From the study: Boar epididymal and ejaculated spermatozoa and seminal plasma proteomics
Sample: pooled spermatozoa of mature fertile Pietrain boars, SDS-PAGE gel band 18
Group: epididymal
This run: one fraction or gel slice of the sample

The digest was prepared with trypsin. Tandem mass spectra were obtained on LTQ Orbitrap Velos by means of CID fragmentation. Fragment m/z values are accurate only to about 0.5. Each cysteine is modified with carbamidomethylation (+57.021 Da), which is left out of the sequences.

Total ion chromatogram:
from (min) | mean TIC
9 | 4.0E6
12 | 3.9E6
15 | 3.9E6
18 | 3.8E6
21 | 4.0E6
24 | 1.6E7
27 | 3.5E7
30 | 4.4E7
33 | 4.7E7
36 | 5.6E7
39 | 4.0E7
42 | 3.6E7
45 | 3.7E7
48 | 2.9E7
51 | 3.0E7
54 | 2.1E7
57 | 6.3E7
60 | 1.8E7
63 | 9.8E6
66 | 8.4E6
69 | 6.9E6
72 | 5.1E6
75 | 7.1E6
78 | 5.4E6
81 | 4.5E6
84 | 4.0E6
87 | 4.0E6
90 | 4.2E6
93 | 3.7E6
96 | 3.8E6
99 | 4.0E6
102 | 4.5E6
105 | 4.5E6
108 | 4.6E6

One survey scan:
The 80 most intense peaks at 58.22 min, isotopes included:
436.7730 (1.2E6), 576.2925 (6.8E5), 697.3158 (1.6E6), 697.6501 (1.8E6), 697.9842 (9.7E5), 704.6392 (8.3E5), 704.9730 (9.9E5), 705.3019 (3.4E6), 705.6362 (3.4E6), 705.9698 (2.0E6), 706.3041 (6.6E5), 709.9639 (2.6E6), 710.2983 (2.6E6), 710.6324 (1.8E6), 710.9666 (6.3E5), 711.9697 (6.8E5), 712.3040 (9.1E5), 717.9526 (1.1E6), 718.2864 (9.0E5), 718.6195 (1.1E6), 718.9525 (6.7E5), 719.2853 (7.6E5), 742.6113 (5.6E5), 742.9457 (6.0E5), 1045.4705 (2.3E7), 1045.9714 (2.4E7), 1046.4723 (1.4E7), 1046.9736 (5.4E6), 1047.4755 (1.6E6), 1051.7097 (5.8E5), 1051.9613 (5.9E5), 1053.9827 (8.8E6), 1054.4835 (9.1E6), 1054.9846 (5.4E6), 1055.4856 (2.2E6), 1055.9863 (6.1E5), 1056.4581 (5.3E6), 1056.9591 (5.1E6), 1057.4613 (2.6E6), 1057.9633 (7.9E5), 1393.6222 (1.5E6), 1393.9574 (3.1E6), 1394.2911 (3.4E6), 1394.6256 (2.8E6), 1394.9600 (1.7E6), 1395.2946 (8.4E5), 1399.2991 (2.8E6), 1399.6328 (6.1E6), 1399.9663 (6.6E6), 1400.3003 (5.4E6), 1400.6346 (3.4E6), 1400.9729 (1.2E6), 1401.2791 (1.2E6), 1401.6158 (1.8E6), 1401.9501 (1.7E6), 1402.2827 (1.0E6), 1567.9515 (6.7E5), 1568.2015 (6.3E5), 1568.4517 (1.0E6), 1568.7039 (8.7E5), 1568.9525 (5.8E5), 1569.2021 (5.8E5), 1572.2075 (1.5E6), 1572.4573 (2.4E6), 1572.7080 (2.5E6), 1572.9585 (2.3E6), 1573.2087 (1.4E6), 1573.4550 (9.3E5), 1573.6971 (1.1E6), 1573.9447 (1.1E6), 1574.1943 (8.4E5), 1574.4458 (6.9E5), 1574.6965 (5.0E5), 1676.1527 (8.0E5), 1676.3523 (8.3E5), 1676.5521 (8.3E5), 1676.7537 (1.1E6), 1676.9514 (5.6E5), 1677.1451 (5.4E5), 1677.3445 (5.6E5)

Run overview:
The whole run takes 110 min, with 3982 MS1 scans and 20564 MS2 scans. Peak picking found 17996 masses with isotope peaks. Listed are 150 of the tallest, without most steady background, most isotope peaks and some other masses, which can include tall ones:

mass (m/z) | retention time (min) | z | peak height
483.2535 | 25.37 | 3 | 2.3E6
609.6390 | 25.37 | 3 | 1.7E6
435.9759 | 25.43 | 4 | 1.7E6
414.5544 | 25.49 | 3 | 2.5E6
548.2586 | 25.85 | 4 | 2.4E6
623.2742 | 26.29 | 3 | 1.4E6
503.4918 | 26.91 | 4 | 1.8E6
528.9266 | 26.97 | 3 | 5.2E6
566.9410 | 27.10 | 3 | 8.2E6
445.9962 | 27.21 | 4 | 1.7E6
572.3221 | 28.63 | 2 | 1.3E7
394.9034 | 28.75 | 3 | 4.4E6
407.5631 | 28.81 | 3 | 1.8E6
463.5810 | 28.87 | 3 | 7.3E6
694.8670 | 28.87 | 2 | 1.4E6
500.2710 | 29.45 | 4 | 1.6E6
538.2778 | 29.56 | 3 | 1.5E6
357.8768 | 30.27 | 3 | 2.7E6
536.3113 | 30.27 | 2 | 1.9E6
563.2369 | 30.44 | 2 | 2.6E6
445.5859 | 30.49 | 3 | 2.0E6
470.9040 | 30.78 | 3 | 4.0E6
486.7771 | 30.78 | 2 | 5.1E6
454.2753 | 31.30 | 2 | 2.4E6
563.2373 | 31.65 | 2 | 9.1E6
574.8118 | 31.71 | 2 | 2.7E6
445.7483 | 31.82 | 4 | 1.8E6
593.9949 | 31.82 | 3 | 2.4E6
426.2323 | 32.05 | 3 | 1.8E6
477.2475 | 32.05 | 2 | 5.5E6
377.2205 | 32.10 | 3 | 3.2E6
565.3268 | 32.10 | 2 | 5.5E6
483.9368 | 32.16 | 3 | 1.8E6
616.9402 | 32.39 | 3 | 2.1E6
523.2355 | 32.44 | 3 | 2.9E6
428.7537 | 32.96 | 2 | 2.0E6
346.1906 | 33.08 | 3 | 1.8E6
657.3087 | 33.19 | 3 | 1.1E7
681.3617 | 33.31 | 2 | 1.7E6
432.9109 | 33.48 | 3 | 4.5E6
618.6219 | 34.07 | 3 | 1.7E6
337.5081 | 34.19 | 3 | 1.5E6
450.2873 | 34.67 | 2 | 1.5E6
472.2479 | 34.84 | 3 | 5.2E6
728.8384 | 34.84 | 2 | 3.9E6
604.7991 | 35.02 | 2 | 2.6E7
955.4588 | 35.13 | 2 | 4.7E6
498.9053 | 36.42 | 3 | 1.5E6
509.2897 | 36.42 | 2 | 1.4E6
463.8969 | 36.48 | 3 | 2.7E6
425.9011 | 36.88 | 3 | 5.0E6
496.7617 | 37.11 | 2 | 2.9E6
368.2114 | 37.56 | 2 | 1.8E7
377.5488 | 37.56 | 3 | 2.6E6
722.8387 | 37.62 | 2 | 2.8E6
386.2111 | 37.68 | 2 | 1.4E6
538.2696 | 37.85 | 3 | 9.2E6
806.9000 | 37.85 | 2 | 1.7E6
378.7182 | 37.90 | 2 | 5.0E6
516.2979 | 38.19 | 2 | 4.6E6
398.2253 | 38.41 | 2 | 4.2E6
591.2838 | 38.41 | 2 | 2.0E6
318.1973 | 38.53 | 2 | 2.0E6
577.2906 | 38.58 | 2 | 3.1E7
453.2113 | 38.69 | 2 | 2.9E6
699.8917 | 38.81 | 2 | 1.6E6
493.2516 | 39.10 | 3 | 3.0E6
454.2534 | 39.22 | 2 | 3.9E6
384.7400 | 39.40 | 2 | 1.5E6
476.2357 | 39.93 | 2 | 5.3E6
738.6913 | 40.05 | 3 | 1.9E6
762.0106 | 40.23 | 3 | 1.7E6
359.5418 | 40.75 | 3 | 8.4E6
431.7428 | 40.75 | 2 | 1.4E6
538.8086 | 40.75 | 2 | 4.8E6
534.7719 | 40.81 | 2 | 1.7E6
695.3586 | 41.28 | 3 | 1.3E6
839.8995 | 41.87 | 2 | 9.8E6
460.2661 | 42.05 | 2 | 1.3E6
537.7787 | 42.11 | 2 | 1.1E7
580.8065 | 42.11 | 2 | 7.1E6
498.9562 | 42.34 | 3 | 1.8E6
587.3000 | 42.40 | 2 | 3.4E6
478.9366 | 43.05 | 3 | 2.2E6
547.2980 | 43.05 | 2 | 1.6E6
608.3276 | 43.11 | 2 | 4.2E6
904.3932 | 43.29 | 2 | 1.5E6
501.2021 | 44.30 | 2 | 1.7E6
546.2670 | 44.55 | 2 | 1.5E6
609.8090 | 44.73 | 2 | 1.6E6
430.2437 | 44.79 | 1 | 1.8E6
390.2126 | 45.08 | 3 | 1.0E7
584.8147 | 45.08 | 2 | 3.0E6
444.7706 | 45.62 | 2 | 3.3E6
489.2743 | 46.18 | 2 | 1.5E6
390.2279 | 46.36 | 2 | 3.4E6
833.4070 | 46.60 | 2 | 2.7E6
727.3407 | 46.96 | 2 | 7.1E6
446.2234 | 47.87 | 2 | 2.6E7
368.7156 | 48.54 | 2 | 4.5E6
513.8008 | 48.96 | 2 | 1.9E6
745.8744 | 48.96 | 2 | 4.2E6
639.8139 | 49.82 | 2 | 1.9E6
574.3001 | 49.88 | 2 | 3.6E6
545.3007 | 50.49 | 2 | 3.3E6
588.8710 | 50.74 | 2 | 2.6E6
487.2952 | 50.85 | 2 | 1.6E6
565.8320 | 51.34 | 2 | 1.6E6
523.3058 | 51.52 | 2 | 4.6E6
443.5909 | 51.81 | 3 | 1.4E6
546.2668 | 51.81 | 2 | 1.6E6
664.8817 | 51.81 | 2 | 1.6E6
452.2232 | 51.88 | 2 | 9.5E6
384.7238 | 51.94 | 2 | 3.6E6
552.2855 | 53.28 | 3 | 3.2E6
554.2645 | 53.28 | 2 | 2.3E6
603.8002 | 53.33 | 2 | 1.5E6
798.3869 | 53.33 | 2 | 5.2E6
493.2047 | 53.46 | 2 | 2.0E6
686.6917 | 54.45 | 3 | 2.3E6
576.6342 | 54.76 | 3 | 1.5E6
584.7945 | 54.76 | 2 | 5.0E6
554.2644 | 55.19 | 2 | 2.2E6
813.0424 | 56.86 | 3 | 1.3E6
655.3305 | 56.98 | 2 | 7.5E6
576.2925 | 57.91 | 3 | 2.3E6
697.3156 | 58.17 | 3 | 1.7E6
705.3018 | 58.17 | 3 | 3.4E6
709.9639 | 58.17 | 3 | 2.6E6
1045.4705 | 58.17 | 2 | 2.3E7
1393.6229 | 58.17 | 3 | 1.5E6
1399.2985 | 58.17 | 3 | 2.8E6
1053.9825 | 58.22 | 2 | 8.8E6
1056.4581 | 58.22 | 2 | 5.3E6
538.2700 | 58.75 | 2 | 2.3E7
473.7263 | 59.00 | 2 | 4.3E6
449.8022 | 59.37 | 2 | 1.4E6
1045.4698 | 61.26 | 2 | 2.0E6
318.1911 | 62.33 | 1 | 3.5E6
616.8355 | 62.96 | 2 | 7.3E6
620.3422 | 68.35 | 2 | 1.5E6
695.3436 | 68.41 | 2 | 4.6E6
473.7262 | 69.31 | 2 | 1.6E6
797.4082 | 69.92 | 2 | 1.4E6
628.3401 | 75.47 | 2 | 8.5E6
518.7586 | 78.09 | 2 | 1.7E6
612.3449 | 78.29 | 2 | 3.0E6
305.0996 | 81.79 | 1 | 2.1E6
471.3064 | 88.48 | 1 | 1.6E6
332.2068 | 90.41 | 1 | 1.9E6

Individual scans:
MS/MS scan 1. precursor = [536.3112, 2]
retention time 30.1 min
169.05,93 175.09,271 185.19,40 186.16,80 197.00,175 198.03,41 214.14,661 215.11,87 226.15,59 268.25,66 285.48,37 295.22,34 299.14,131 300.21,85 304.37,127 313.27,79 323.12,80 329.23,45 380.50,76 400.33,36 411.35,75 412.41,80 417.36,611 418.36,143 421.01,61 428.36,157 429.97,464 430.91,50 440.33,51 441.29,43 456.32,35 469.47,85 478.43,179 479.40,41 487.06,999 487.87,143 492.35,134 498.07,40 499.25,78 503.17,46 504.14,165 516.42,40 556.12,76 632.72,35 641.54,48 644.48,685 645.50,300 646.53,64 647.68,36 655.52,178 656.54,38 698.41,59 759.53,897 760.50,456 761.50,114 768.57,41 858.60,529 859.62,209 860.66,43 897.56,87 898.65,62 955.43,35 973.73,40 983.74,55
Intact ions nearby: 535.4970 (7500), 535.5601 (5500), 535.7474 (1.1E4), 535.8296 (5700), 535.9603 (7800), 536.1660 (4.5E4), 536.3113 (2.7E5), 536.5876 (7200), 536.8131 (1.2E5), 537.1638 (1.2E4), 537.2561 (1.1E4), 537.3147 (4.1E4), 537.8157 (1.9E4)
Peak labels: 175.09 is y1, 304.37 is y2, 417.36 is y3, 516.42 is y4, 644.48 is y5, 323.12 is y5^2, 759.53 is y6, 380.50 is y6^2, 858.60 is y7, 429.97 is y7^2, 487.06 is y8^2, 214.14 is b2, 313.27 is b3, 428.36 is b4, 655.52 is b6, 768.57 is b7, 897.56 is b8, 295.22 is b3-H2O, 411.35 is b4-NH3, 186.16 is a2, 418.36 is y3+i, 645.50 is y5+i, 656.54 is b6+i, 760.50 is y6+i, 859.62 is y7+i, 898.65 is b8+i
Best hit: VNVDKVLER, 0.99
Source protein: Vesicle associated membrane protein 3 (VAMP3, A0A287BEC7)

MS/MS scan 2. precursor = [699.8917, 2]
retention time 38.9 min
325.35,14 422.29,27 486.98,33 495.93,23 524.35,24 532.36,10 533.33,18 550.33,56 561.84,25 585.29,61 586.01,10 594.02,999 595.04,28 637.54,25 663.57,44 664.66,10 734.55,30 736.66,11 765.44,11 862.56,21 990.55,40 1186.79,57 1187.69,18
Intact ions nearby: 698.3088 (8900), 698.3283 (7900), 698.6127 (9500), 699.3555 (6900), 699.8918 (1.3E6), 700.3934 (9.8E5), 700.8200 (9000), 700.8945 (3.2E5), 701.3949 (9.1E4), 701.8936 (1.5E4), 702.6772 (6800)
Peak labels: 422.29 is y3, 550.33 is y4, 663.57 is y5, 734.55 is y6, 862.56 is y7, 990.55 is y8, 495.93 is y8^2, 1186.79 is y10, 594.02 is y10^2, 532.36 is y4-H2O, 533.33 is y4-NH3, 637.54 is a6, 664.66 is y5+i, 1187.69 is y10+i
Best hit: VIPVQQAIQM(+15.99)QK, 0.99
Source protein: Uncharacterized protein (A0A8D0JYD7)

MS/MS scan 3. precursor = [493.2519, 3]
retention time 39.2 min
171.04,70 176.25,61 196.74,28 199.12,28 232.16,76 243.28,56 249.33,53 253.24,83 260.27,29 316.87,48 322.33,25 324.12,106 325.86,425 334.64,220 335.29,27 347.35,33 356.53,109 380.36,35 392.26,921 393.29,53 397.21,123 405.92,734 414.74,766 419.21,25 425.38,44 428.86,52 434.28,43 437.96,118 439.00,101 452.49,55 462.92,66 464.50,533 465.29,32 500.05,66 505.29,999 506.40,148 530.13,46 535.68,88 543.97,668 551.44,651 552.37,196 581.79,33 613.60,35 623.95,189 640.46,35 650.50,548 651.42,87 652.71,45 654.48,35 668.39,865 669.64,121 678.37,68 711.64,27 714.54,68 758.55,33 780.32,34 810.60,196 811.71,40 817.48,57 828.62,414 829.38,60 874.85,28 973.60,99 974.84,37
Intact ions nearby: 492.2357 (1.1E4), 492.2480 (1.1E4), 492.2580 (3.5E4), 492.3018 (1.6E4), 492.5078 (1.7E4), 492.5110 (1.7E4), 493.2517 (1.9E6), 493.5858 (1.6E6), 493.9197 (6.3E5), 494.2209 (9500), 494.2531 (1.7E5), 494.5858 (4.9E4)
Peak labels: 232.16 is y2, 392.26 is y3, 196.74 is y3^2, 505.29 is y4, 253.24 is y4^2, 668.39 is y5, 334.64 is y5^2, 828.62 is y6, 414.74 is y6^2, 464.50 is y7^2, 176.25 is b3^2, 452.49 is b4, 551.44 is b5, 650.50 is b6, 325.86 is b6^2, 810.60 is b7, 405.92 is b7^2, 973.60 is b8, 543.97 is b9^2, 623.95 is b10^2, 397.21 is b7-H2O^2 or b7-NH3^2, 393.29 is y3+i, 506.40 is y4+i, 552.37 is b5+i, 811.71 is b7+i
Best hit: RPPTVVCYICGR, 0.99
Source protein: C2HC/C3H-type domain-containing protein (A0A8D1IDI5)

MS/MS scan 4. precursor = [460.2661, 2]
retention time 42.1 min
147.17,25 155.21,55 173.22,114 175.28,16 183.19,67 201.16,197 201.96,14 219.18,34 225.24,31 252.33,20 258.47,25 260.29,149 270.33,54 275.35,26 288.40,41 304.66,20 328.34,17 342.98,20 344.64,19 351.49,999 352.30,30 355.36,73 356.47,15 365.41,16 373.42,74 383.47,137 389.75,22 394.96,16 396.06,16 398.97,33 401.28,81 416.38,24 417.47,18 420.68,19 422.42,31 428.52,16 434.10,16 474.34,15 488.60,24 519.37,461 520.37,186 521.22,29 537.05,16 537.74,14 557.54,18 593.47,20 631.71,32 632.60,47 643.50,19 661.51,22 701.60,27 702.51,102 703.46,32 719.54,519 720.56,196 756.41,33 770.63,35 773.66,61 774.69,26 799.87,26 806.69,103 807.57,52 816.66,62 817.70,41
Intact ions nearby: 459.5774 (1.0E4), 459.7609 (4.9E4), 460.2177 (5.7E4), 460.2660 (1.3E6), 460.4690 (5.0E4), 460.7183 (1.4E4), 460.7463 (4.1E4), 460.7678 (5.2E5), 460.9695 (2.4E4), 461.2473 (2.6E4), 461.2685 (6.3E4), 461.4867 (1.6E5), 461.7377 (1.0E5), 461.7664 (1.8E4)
Peak labels: 147.17 is y1, 275.35 is y2, 422.42 is y3, 519.37 is y4, 632.60 is y5, 719.54 is y6, 806.69 is y7, 201.16 is b2, 288.40 is b3, 401.28 is b4, 773.66 is b7, 701.60 is y6-H2O, 702.51 is y6-NH3, 351.49 is y6-H2O^2, 183.19 is b2-H2O, 270.33 is b3-H2O, 383.47 is b4-H2O, 173.22 is a2, 260.29 is a3, 373.42 is a4, 520.37 is y4+i, 703.46 is y6-NH3+i, 720.56 is y6+i, 774.69 is b7+i, 807.57 is y7+i
Best hit: LSSLPFQK, 0.99
Source protein: Nuclear transport factor 2 (NUTF2, A0A8D0IEK3)

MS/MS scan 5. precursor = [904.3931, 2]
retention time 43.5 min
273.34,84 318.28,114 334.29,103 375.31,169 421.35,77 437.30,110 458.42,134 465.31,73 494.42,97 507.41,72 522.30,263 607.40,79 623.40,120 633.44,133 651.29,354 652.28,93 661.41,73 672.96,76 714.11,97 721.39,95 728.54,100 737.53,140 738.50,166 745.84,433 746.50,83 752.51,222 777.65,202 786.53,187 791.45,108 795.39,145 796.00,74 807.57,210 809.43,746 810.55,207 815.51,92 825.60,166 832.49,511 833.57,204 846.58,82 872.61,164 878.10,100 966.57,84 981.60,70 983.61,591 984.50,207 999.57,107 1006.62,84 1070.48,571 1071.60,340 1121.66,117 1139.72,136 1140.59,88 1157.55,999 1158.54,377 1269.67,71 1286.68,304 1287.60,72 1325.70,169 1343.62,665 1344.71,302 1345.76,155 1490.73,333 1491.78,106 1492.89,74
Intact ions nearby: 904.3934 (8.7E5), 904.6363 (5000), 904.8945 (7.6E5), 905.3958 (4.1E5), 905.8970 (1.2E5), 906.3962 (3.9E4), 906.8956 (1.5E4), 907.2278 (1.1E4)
Peak labels: 375.31 is y3, 651.29 is y5, 752.51 is y6, 809.43 is y7, 983.61 is y9, 1070.48 is y10, 1157.55 is y11, 1343.62 is y13, 1490.73 is y14, 745.84 is y14^2, 795.39 is y15^2, 318.28 is b3, 465.31 is b4, 738.50 is b7, 825.60 is b8, 999.57 is b10, 791.45 is y7-H2O, 966.57 is y9-NH3, 1325.70 is y13-H2O, 786.53 is y15-H2O^2, 633.44 is b6-H2O, 721.39 is b7-NH3, 981.60 is b10-H2O, 437.30 is a4, 494.42 is a5, 623.40 is a6, 522.30 is y4 or b5, 1286.68 is y12 or b13, 652.28 is y5+i, 810.55 is y7+i, 984.50 is y9+i, 1071.60 is y10+i, 1158.54 is y11+i, 1344.71 is y13+i, 1491.78 is y14+i
Best hit: FAVFGESSSSGTEM(+15.99)NNK, 0.99
Source protein: Tubulin polymerization promoting protein family member 2 (TPPP2, A0A8D0QLY7)

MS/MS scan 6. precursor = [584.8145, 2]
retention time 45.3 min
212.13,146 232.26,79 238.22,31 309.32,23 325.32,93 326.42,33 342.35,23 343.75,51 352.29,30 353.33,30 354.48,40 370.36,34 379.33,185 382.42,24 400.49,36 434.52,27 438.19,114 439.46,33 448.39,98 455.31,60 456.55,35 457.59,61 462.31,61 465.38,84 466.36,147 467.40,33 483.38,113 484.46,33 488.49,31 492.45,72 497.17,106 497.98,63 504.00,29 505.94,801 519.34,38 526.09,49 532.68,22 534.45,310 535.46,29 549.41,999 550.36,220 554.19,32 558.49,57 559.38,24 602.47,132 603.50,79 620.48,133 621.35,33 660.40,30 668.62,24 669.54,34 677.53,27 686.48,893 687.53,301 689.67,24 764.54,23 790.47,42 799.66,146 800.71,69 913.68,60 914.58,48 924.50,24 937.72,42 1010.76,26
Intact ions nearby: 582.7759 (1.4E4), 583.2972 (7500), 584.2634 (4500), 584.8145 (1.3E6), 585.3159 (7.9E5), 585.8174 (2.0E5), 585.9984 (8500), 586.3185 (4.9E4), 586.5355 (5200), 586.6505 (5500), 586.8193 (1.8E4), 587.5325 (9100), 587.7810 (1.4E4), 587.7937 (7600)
Peak labels: 232.26 is y2, 379.33 is y3, 492.45 is y4, 549.41 is y5, 686.48 is y6, 343.75 is y6^2, 799.66 is y7, 913.68 is y8, 1010.76 is y9, 505.94 is y9^2, 534.45 is y10^2, 370.36 is b4, 483.38 is b5, 620.48 is b6, 677.53 is b7, 790.47 is b8, 937.72 is b9, 669.54 is y6-NH3, 238.22 is b3-H2O, 352.29 is b4-H2O, 353.33 is b4-NH3, 465.38 is b5-H2O, 466.36 is b5-NH3, 602.47 is b6-H2O, 660.40 is b7-NH3, 342.35 is a4, 467.40 is b5-NH3+i, 484.46 is b5+i, 550.36 is y5+i, 621.35 is b6+i, 687.53 is y6+i, 800.71 is y7+i
Best hit: TGPNLHGLFGR, 0.99
Source protein: Cytochrome c (CYCS, P62895)

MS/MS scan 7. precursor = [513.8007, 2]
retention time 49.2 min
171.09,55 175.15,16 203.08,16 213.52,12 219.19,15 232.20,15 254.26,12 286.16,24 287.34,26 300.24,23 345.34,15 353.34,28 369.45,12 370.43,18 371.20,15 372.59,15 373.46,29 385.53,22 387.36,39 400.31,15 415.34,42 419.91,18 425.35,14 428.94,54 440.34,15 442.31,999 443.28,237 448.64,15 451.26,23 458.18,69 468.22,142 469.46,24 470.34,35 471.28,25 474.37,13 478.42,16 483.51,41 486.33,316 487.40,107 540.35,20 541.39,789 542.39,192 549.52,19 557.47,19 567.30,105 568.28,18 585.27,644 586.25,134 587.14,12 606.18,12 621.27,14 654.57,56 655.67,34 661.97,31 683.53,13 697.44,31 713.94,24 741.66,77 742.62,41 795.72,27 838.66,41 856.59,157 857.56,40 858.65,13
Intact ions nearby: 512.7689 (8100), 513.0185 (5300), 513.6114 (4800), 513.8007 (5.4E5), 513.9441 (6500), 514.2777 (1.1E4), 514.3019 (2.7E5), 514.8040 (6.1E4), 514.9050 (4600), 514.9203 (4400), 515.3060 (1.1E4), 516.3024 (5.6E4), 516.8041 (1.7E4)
Peak labels: 442.31 is y4, 541.39 is y5, 654.57 is y6, 741.66 is y7, 856.59 is y8, 428.94 is y8^2, 171.09 is b2, 286.16 is b3, 486.33 is b5, 585.27 is b6, 838.66 is y8-H2O, 468.22 is b5-H2O, 567.30 is b6-H2O, 443.28 is y4+i, 487.40 is b5+i, 542.39 is y5+i, 568.28 is b6-H2O+i, 586.25 is b6+i, 742.62 is y7+i, 857.56 is y8+i
Best hit: AVDSLVPIGR, 0.99
Source protein: ATP synthase F(1) complex subunit alpha, mitochondrial (ATP5F1A, P80021)

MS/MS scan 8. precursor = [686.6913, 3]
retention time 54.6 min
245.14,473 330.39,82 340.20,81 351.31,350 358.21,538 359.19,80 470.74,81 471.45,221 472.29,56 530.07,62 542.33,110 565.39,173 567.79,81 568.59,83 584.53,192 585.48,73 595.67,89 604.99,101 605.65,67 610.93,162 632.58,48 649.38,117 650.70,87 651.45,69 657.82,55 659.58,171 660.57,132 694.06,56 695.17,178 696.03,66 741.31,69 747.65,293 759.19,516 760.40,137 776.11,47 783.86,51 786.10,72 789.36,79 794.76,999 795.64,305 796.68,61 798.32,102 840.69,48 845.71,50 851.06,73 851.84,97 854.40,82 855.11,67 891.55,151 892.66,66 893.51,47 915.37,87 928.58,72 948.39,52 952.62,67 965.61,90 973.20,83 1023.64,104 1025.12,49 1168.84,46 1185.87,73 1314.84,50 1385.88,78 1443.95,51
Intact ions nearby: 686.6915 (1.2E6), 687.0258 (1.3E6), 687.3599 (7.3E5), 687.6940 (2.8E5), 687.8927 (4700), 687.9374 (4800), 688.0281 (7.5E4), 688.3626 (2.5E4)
Peak labels: 351.31 is y3, 565.39 is y5, 891.55 is y9, 595.67 is y12^2, 659.58 is y13^2, 695.17 is y14^2, 759.19 is y15^2, 794.76 is y16^2, 530.07 is y16^3, 851.06 is y17^2, 567.79 is y17^3, 915.37 is y18^2, 610.93 is y18^3, 973.20 is y19^2, 649.38 is y19^3, 358.21 is b3, 542.33 is b5, 741.31 is b7, 470.74 is b9^2, 584.53 is b11^2, 747.65 is b15^2, 798.32 is b16^2, 854.40 is b17^2, 340.20 is b3-H2O, 845.71 is b17-H2O^2, 359.19 is b3+i, 892.66 is y9+i
Best hit: (+42.01)-ADEIAKAQAARPGGDTIFGK, 0.99
Source protein: HIT domain-containing protein (A0A4X1ULA3)

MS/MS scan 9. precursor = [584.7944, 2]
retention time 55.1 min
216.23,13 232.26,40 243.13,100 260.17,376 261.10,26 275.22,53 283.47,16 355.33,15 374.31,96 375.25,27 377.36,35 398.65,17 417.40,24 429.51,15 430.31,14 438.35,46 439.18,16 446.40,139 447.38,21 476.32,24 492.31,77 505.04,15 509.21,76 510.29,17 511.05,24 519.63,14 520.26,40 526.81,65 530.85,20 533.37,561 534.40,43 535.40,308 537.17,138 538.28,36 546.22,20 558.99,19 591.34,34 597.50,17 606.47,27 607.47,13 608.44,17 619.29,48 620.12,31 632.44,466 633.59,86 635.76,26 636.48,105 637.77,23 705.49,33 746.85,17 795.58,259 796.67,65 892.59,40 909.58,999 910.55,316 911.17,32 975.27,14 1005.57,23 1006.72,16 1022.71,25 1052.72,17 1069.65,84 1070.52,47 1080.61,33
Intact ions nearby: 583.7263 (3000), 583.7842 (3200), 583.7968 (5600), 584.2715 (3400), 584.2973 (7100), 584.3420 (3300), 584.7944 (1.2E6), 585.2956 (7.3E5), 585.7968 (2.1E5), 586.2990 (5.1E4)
Peak labels: 446.40 is y3, 533.37 is y4, 632.44 is y5, 795.58 is y6, 909.58 is y7, 1069.65 is y8, 535.40 is y8^2, 260.17 is b2, 374.31 is b3, 537.17 is b4, 636.48 is b5, 1022.71 is b8, 520.26 is b4-NH3, 619.29 is b5-NH3, 705.49 is b6-H2O, 1005.57 is b8-NH3, 232.26 is a2, 243.13 is y2-NH3 or b2-NH3, 375.25 is b3+i, 447.38 is y3+i, 534.40 is y4+i, 538.28 is b4+i, 633.59 is y5+i, 796.67 is y6+i, 910.55 is y7+i, 1006.72 is b8-NH3+i, 1070.52 is y8+i
Best hit: VCNYVSWIK, 0.99
Source protein: Serine protease 1 (PRSS1, P00760, Bos taurus), a common contaminant

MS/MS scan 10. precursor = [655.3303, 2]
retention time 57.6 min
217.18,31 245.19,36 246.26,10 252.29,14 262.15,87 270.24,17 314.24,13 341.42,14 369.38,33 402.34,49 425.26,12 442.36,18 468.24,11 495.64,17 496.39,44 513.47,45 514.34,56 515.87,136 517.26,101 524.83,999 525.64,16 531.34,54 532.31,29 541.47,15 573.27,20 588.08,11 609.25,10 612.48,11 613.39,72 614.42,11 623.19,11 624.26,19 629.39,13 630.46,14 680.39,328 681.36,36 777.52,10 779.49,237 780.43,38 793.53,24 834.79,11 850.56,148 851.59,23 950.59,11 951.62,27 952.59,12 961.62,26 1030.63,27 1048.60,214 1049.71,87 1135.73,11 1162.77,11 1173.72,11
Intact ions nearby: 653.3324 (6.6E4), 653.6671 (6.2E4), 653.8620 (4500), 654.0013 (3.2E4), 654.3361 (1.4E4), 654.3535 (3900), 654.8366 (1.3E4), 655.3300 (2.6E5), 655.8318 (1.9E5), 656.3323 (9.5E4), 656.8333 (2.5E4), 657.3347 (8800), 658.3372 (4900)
Peak labels: 402.34 is y3, 517.26 is y4, 680.39 is y5, 779.49 is y6, 850.56 is y7, 951.62 is y8, 1048.60 is y9, 524.83 is y9^2, 262.15 is b2, 531.34 is b5, 793.53 is b7, 1030.63 is y9-H2O, 515.87 is y9-H2O^2, 245.19 is b2-NH3, 513.47 is b5-H2O, 514.34 is b5-NH3, 613.39 is b6-NH3, 614.42 is b6-NH3+i, 681.36 is y5+i, 780.43 is y6+i, 851.59 is y7+i, 952.59 is y8+i, 1049.71 is y9+i
Best hit: FNPTAVYDNLR, 0.99
Source protein: Lysozyme like 4 (LYZL4, A0A8D1GZ77)

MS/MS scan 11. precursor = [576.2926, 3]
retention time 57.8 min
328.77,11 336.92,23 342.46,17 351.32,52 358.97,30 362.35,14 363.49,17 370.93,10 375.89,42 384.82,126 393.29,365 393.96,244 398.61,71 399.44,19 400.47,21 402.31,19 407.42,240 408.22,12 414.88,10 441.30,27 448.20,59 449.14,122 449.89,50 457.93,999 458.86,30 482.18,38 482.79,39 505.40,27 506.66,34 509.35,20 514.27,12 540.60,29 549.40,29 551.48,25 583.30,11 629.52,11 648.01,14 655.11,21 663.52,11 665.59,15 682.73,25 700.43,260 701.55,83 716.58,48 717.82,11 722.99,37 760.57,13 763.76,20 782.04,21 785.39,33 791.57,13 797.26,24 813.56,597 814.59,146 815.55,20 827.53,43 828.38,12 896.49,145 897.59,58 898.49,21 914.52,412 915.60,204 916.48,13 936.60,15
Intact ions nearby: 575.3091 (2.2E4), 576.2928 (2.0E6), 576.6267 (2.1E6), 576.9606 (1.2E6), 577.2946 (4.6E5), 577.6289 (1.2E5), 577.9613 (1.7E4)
Peak labels: 441.30 is y3, 716.58 is y5, 914.52 is y7, 457.93 is y7^2, 700.43 is b6, 407.42 is b7^2, 896.49 is y7-H2O, 449.14 is y7-H2O^2 or y7-NH3^2, 813.56 is b7 or y13^2, 701.55 is b6+i, 897.59 is y7-H2O+i, 915.60 is y7+i
Best hit: TYHINAIPTFQM(+15.99)FK, 0.99
Source protein: Thioredoxin domain-containing protein 8 (TXNDC8, A0A8D0J108)

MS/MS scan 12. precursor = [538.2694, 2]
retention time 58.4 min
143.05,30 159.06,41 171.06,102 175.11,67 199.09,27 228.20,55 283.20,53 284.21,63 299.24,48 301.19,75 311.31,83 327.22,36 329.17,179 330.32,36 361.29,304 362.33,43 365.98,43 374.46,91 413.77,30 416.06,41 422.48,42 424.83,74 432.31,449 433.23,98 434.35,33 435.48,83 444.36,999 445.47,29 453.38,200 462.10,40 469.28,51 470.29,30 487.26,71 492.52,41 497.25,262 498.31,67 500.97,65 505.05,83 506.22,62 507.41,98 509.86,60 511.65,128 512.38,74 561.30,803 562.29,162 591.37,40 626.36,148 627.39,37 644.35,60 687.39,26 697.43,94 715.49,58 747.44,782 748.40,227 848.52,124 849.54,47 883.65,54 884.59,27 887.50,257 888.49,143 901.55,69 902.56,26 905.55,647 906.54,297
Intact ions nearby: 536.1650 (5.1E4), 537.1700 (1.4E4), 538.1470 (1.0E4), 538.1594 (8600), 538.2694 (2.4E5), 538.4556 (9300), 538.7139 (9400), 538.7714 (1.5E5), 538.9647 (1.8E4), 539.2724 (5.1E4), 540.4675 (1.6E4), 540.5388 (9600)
Peak labels: 175.11 is y1, 361.29 is y2, 432.31 is y3, 561.30 is y4, 747.44 is y5, 374.46 is y5^2, 848.52 is y6, 424.83 is y6^2, 905.55 is y7, 453.38 is y7^2, 509.86 is y8^2, 171.06 is b2, 228.20 is b3, 329.17 is b4, 644.35 is b6, 715.49 is b7, 901.55 is b8, 887.50 is y7-H2O, 444.36 is y7-H2O^2, 311.31 is b4-H2O, 497.25 is b5-H2O, 626.36 is b6-H2O, 697.43 is b7-H2O, 687.39 is a7, 159.06 is imm W, 362.33 is y2+i, 433.23 is y3+i, 498.31 is b5-H2O+i, 562.29 is y4+i, 627.39 is b6-H2O+i, 748.40 is y5+i, 849.54 is y6+i, 902.56 is b8+i, 906.54 is y7+i
Best hit: GLGTWEAWR, 0.99
Source protein: Sperm acrosome membrane-associated protein 3 (SPACA3, A0A8D0NQ40)

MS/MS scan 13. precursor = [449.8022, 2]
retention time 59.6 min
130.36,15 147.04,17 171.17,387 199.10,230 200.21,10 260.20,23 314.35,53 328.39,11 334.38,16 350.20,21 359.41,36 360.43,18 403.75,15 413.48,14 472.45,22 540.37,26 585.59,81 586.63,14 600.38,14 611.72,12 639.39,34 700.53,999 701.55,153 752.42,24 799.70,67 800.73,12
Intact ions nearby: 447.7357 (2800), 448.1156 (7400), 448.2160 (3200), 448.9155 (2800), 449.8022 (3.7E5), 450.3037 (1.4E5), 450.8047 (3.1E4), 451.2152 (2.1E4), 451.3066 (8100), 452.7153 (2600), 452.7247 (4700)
Peak labels: 260.20 is y2, 359.41 is y3, 472.45 is y4, 585.59 is y5, 700.53 is y6, 799.70 is y7, 199.10 is b2, 314.35 is b3, 540.37 is b5, 639.39 is b6, 752.42 is b7, 171.17 is a2, 586.63 is y5+i, 701.55 is y6+i, 800.73 is y7+i
Best hit: VVDLLVIK, 0.99
Source protein: NADH dehydrogenase [ubiquinone] 1 alpha subcomplex subunit 6 (A0A8D1W6V0)

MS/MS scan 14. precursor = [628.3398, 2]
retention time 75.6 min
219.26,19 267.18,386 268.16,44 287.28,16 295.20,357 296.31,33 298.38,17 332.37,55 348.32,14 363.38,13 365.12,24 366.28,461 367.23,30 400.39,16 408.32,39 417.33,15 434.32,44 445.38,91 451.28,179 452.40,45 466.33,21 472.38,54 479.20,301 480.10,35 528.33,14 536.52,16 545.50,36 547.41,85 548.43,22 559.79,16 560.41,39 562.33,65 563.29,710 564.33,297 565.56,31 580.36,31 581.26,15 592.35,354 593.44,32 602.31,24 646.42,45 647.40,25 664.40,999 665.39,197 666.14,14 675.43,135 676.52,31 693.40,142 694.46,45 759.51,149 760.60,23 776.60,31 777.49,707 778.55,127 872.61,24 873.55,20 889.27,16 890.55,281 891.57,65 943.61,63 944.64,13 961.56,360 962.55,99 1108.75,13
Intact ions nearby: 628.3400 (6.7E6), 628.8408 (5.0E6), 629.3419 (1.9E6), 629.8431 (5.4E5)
Peak labels: 365.12 is y2, 466.33 is y3, 563.29 is y4, 664.40 is y5, 777.49 is y6, 890.55 is y7, 961.56 is y8, 295.20 is b2, 366.28 is b3, 479.20 is b4, 592.35 is b5, 693.40 is b6, 891.57 is b8, 646.42 is y5-H2O, 759.51 is y6-H2O, 872.61 is y7-H2O, 943.61 is y8-H2O, 675.43 is b6-H2O, 267.18 is a2, 451.28 is a4, 367.23 is b3+i, 480.10 is b4+i, 564.33 is y4+i, 593.44 is b5+i, 665.39 is y5+i, 676.52 is b6-H2O+i, 694.46 is b6+i, 760.60 is y6-H2O+i, 778.55 is y6+i, 962.55 is y8+i
Best hit: FFALLTPTW(+31.99)K, 0.90
Source protein: Acrosin-binding protein (ACRBP, Q29016)

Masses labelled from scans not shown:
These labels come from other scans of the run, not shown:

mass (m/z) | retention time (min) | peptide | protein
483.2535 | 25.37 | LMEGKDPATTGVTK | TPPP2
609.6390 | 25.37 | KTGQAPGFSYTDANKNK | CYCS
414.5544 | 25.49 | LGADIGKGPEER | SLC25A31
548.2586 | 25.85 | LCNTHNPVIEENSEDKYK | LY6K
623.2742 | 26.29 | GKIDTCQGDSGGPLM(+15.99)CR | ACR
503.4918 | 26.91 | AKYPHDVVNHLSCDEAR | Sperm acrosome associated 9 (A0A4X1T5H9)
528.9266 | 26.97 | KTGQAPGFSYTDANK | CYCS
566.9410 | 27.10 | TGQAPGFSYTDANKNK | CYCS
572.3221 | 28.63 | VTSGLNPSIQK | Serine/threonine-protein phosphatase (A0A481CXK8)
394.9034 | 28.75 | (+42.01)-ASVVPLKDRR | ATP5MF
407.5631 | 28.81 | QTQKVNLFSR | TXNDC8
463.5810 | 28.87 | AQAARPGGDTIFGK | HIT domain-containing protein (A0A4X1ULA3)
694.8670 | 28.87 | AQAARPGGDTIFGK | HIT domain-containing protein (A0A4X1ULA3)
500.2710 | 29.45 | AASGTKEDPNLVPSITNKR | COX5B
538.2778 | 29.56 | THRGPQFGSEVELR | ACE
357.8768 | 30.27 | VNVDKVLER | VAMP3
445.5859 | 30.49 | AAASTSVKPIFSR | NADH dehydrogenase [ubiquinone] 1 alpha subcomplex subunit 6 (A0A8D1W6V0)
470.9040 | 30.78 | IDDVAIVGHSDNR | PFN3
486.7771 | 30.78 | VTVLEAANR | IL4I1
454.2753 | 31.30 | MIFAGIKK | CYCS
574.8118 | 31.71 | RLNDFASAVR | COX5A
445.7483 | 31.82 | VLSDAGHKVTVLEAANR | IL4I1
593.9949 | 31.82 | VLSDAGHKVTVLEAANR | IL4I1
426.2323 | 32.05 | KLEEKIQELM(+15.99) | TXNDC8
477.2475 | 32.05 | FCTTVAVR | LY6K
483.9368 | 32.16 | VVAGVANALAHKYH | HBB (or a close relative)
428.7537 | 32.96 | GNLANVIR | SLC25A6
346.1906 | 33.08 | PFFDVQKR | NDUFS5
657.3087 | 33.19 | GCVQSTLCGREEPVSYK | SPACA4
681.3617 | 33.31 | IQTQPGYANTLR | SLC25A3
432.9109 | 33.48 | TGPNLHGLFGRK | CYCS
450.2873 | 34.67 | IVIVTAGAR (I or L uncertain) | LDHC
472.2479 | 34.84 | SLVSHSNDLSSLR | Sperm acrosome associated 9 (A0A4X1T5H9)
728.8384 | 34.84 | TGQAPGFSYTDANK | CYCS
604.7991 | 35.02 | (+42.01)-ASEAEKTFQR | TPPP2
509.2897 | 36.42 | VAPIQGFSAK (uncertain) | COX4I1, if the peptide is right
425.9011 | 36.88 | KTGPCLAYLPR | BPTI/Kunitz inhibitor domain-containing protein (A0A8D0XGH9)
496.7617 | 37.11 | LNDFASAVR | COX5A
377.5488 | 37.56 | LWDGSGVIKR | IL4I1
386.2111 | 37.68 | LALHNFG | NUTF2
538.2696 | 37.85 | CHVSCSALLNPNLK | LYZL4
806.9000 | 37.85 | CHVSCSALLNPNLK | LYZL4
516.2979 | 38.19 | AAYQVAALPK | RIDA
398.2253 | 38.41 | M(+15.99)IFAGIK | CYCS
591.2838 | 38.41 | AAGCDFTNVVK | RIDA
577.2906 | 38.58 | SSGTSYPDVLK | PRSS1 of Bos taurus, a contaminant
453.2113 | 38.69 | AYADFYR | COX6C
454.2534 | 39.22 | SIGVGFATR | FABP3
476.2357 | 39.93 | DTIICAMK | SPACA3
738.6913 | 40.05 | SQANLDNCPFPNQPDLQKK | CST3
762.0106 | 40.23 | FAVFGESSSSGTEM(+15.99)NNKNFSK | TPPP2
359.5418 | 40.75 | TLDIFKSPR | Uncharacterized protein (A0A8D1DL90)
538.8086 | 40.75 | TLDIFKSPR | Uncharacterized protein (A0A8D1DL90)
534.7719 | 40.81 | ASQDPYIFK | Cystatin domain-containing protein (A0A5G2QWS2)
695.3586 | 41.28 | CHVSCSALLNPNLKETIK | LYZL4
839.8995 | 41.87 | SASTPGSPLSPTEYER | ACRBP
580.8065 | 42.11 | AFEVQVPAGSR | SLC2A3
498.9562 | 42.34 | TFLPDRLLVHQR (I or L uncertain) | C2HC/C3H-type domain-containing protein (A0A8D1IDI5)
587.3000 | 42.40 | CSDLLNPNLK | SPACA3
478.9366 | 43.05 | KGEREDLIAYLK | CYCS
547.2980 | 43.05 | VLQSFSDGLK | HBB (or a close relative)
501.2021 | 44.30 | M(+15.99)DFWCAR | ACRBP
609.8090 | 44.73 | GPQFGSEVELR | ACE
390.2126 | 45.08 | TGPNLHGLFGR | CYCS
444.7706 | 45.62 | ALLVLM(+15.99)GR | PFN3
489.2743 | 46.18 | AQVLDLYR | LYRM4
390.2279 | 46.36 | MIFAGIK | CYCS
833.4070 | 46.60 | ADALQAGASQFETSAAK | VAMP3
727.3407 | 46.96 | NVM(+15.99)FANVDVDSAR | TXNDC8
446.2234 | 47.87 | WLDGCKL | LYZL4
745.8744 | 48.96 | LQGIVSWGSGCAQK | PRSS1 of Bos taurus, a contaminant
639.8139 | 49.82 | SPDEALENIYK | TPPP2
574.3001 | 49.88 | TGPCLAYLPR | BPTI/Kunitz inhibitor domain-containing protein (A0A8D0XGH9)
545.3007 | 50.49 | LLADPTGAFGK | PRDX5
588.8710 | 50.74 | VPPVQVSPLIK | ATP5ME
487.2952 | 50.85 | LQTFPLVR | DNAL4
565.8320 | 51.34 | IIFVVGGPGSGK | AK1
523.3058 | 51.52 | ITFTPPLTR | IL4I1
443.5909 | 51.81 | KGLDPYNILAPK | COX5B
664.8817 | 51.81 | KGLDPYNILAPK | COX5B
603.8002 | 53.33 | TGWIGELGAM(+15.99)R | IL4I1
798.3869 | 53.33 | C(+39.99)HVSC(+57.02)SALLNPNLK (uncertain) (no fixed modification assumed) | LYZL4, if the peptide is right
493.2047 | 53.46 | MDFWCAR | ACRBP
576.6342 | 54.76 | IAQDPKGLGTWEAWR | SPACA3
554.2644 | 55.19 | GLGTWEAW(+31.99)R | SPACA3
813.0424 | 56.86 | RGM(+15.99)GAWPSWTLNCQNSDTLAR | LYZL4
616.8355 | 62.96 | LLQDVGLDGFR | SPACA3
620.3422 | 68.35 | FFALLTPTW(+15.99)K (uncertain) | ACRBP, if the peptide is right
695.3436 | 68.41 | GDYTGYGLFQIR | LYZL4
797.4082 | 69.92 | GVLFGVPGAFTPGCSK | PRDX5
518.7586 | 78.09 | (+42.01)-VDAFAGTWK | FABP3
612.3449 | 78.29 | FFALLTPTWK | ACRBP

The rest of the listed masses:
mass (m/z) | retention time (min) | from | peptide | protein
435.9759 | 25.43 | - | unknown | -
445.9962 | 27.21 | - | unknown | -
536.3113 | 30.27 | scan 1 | VNVDKVLER | VAMP3
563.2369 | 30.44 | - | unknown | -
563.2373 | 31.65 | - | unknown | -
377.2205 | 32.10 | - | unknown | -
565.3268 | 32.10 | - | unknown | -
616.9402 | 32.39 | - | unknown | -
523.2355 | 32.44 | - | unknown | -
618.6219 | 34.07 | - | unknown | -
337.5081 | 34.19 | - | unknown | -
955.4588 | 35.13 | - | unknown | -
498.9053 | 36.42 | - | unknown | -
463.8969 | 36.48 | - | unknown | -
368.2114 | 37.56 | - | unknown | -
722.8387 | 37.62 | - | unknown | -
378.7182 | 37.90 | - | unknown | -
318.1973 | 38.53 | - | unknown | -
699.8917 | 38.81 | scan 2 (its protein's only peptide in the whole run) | VIPVQQAIQM(+15.99)QK | Uncharacterized protein (A0A8D0JYD7) (rests on one peptide)
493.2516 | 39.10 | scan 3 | RPPTVVCYICGR | C2HC/C3H-type domain-containing protein (A0A8D1IDI5)
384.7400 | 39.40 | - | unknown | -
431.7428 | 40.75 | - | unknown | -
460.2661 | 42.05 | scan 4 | LSSLPFQK | NUTF2
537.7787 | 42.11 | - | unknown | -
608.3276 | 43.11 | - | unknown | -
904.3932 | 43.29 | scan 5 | FAVFGESSSSGTEM(+15.99)NNK | TPPP2
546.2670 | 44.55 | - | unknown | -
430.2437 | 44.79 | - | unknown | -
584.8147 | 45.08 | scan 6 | TGPNLHGLFGR | CYCS
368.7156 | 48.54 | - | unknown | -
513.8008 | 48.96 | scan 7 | AVDSLVPIGR | ATP5F1A
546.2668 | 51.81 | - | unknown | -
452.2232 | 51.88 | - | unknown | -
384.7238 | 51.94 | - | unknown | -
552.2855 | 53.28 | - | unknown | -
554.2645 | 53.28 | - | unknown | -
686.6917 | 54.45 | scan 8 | (+42.01)-ADEIAKAQAARPGGDTIFGK | HIT domain-containing protein (A0A4X1ULA3)
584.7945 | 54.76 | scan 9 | VCNYVSWIK | PRSS1 of Bos taurus, a contaminant
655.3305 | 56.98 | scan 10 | FNPTAVYDNLR | LYZL4
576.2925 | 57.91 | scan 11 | TYHINAIPTFQM(+15.99)FK | TXNDC8
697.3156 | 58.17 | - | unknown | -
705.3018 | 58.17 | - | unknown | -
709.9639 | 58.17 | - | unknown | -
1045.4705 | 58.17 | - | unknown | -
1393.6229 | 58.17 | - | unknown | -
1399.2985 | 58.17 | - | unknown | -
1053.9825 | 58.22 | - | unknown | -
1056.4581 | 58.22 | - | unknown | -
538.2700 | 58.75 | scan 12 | GLGTWEAWR | SPACA3
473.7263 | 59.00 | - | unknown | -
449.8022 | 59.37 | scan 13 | VVDLLVIK | NADH dehydrogenase [ubiquinone] 1 alpha subcomplex subunit 6 (A0A8D1W6V0)
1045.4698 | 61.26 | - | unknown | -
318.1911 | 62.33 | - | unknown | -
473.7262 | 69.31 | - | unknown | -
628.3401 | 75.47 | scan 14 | FFALLTPTW(+31.99)K | ACRBP
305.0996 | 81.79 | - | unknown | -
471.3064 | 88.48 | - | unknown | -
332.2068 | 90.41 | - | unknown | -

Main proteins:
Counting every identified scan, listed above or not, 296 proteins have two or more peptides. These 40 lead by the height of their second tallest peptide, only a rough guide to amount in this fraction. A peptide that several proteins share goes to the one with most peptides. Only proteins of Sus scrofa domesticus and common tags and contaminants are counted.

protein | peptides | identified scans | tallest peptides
Lysozyme like 4 (LYZL4, A0A8D1GZ77) | 14 | 240 | 2.6E7 9.2E6 7.5E6
Acrosin-binding protein (ACRBP, Q29016) | 31 | 385 | 9.8E6 8.5E6 2.0E6
Cytochrome c (CYCS, P62895) | 15 | 182 | 1.0E7 8.2E6 5.2E6
Sperm acrosome membrane-associated protein 3 (SPACA3, A0A8D0NQ40) | 17 | 151 | 2.3E7 7.3E6 5.3E6
Serine protease 1 (PRSS1, P00760, Bos taurus), a common contaminant | 13 | 96 | 3.1E7 5.0E6 4.2E6
Amine oxidase (IL4I1, A0A8D0TQD1) | 23 | 150 | 5.1E6 4.6E6 2.6E6
BPTI/Kunitz inhibitor domain-containing protein (A0A8D0XGH9) | 11 | 93 | 5.0E6 3.6E6 1.3E6
Profilin (PFN3, K4IWU4) | 9 | 65 | 4.0E6 3.3E6 1.3E6
Thioredoxin domain-containing protein 8 (TXNDC8, A0A8D0J108) | 14 | 118 | 7.1E6 3.2E6 2.3E6
Vesicle associated membrane protein 3 (VAMP3, A0A287BEC7) | 5 | 62 | 4.1E6 2.7E6 2.7E6
Cytochrome c oxidase subunit 5A, mitochondrial (COX5A, A0A4X1TPC0) | 5 | 33 | 2.9E6 2.7E6 3.7E5
Lymphocyte antigen 6 family member K (LY6K, A0A4X1UTL0) | 7 | 64 | 5.5E6 2.4E6 1.1E6
Tubulin polymerization promoting protein family member 2 (TPPP2, A0A8D0QLY7) | 15 | 136 | 2.6E7 2.3E6 1.9E6
HIT domain-containing protein (A0A4X1ULA3) | 2 | 33 | 7.3E6 2.3E6
2-iminobutanoate/2-iminopropanoate deaminase (RIDA, A0A8D0NPR8) | 7 | 52 | 4.6E6 2.0E6 1.3E6
C2HC/C3H-type domain-containing protein (A0A8D1IDI5) | 7 | 58 | 3.0E6 1.8E6 1.2E6
Sperm acrosome associated 9 (A0A4X1T5H9) | 5 | 57 | 5.2E6 1.8E6 1.0E6
Fatty acid-binding protein, heart (FABP3, O02772) | 5 | 21 | 3.9E6 1.7E6 2.8E5
Hemoglobin subunit beta (HBB, P02067) | 12 | 74 | 1.8E6 1.6E6 1.3E6
Cytochrome c oxidase subunit 5B, mitochondrial (COX5B, Q5S3G4) | 9 | 53 | 1.6E6 1.6E6 1.1E6
Angiotensin-converting enzyme (ACE, F1RRW5) | 11 | 47 | 1.6E6 1.5E6 6.4E5
Peroxiredoxin-5 (PRDX5, A0A8D1M4N8) | 14 | 90 | 3.3E6 1.4E6 7.7E5
NADH dehydrogenase [ubiquinone] 1 alpha subcomplex subunit 6 (A0A8D1W6V0) | 9 | 42 | 2.0E6 1.4E6 8.7E5
Nuclear transport factor 2 (NUTF2, A0A8D0IEK3) | 3 | 9 | 1.4E6 1.3E6 4.3E4
ATP synthase F(1) complex subunit alpha, mitochondrial (ATP5F1A, P80021) | 15 | 54 | 1.9E6 1.2E6 1.1E6
ATP synthase F(0) complex subunit f, mitochondrial (ATP5MF, Q95339) | 5 | 23 | 4.4E6 1.2E6 1.1E6
Heat shock 70 kDa protein 1-like (HSPA1L, A5A8V7) | 13 | 49 | 1.7E6 1.1E6 2.5E5
Phosphoglycerate mutase (PGAM2, B5KJG2) | 11 | 49 | 1.2E6 1.1E6 6.0E5
ATP synthase F(0) complex subunit e, mitochondrial (ATP5ME, Q9MYT8) | 6 | 24 | 2.6E6 1.1E6 9.7E4
Single-stranded DNA-binding protein, mitochondrial (SSBP1, A0A8D0RKF5) | 6 | 18 | 1.0E6 1.0E6 4.3E5
Polyubiquitin-C (UBC, P0CG68) (or a close relative) | 4 | 15 | 1.1E6 1.0E6 4.9E5
Mitochondrial pyruvate carrier (MPC2, A0A8D0ING5) | 5 | 30 | 1.2E6 9.7E5 6.9E5
Protein MENT (C4H1orf56, A0A8D0XNL4) | 8 | 42 | 1.2E6 8.5E5 3.6E5
Hemoglobin subunit alpha (HBA, P01965) | 3 | 42 | 1.2E6 8.0E5 1.7E5
ADP/ATP translocase (SLC25A31, F1RRA6) | 9 | 26 | 2.5E6 8.0E5 7.1E5
IZUMO family member 4 (A0A4X1VU45) | 6 | 29 | 8.0E5 7.7E5 5.3E5
Calicin (CCIN, F1ST87) | 11 | 38 | 8.0E5 7.5E5 7.5E5
RAB2A, member RAS oncogene family (RAB2A, A0A0B8RSC2) | 12 | 82 | 1.4E6 7.2E5 6.9E5
ADP/ATP translocase 3 (SLC25A6, Q6QRN9) | 8 | 29 | 2.0E6 7.2E5 3.6E5
Citrate synthase, mitochondrial (CS, P00889) | 4 | 8 | 7.6E5 7.1E5 2.6E5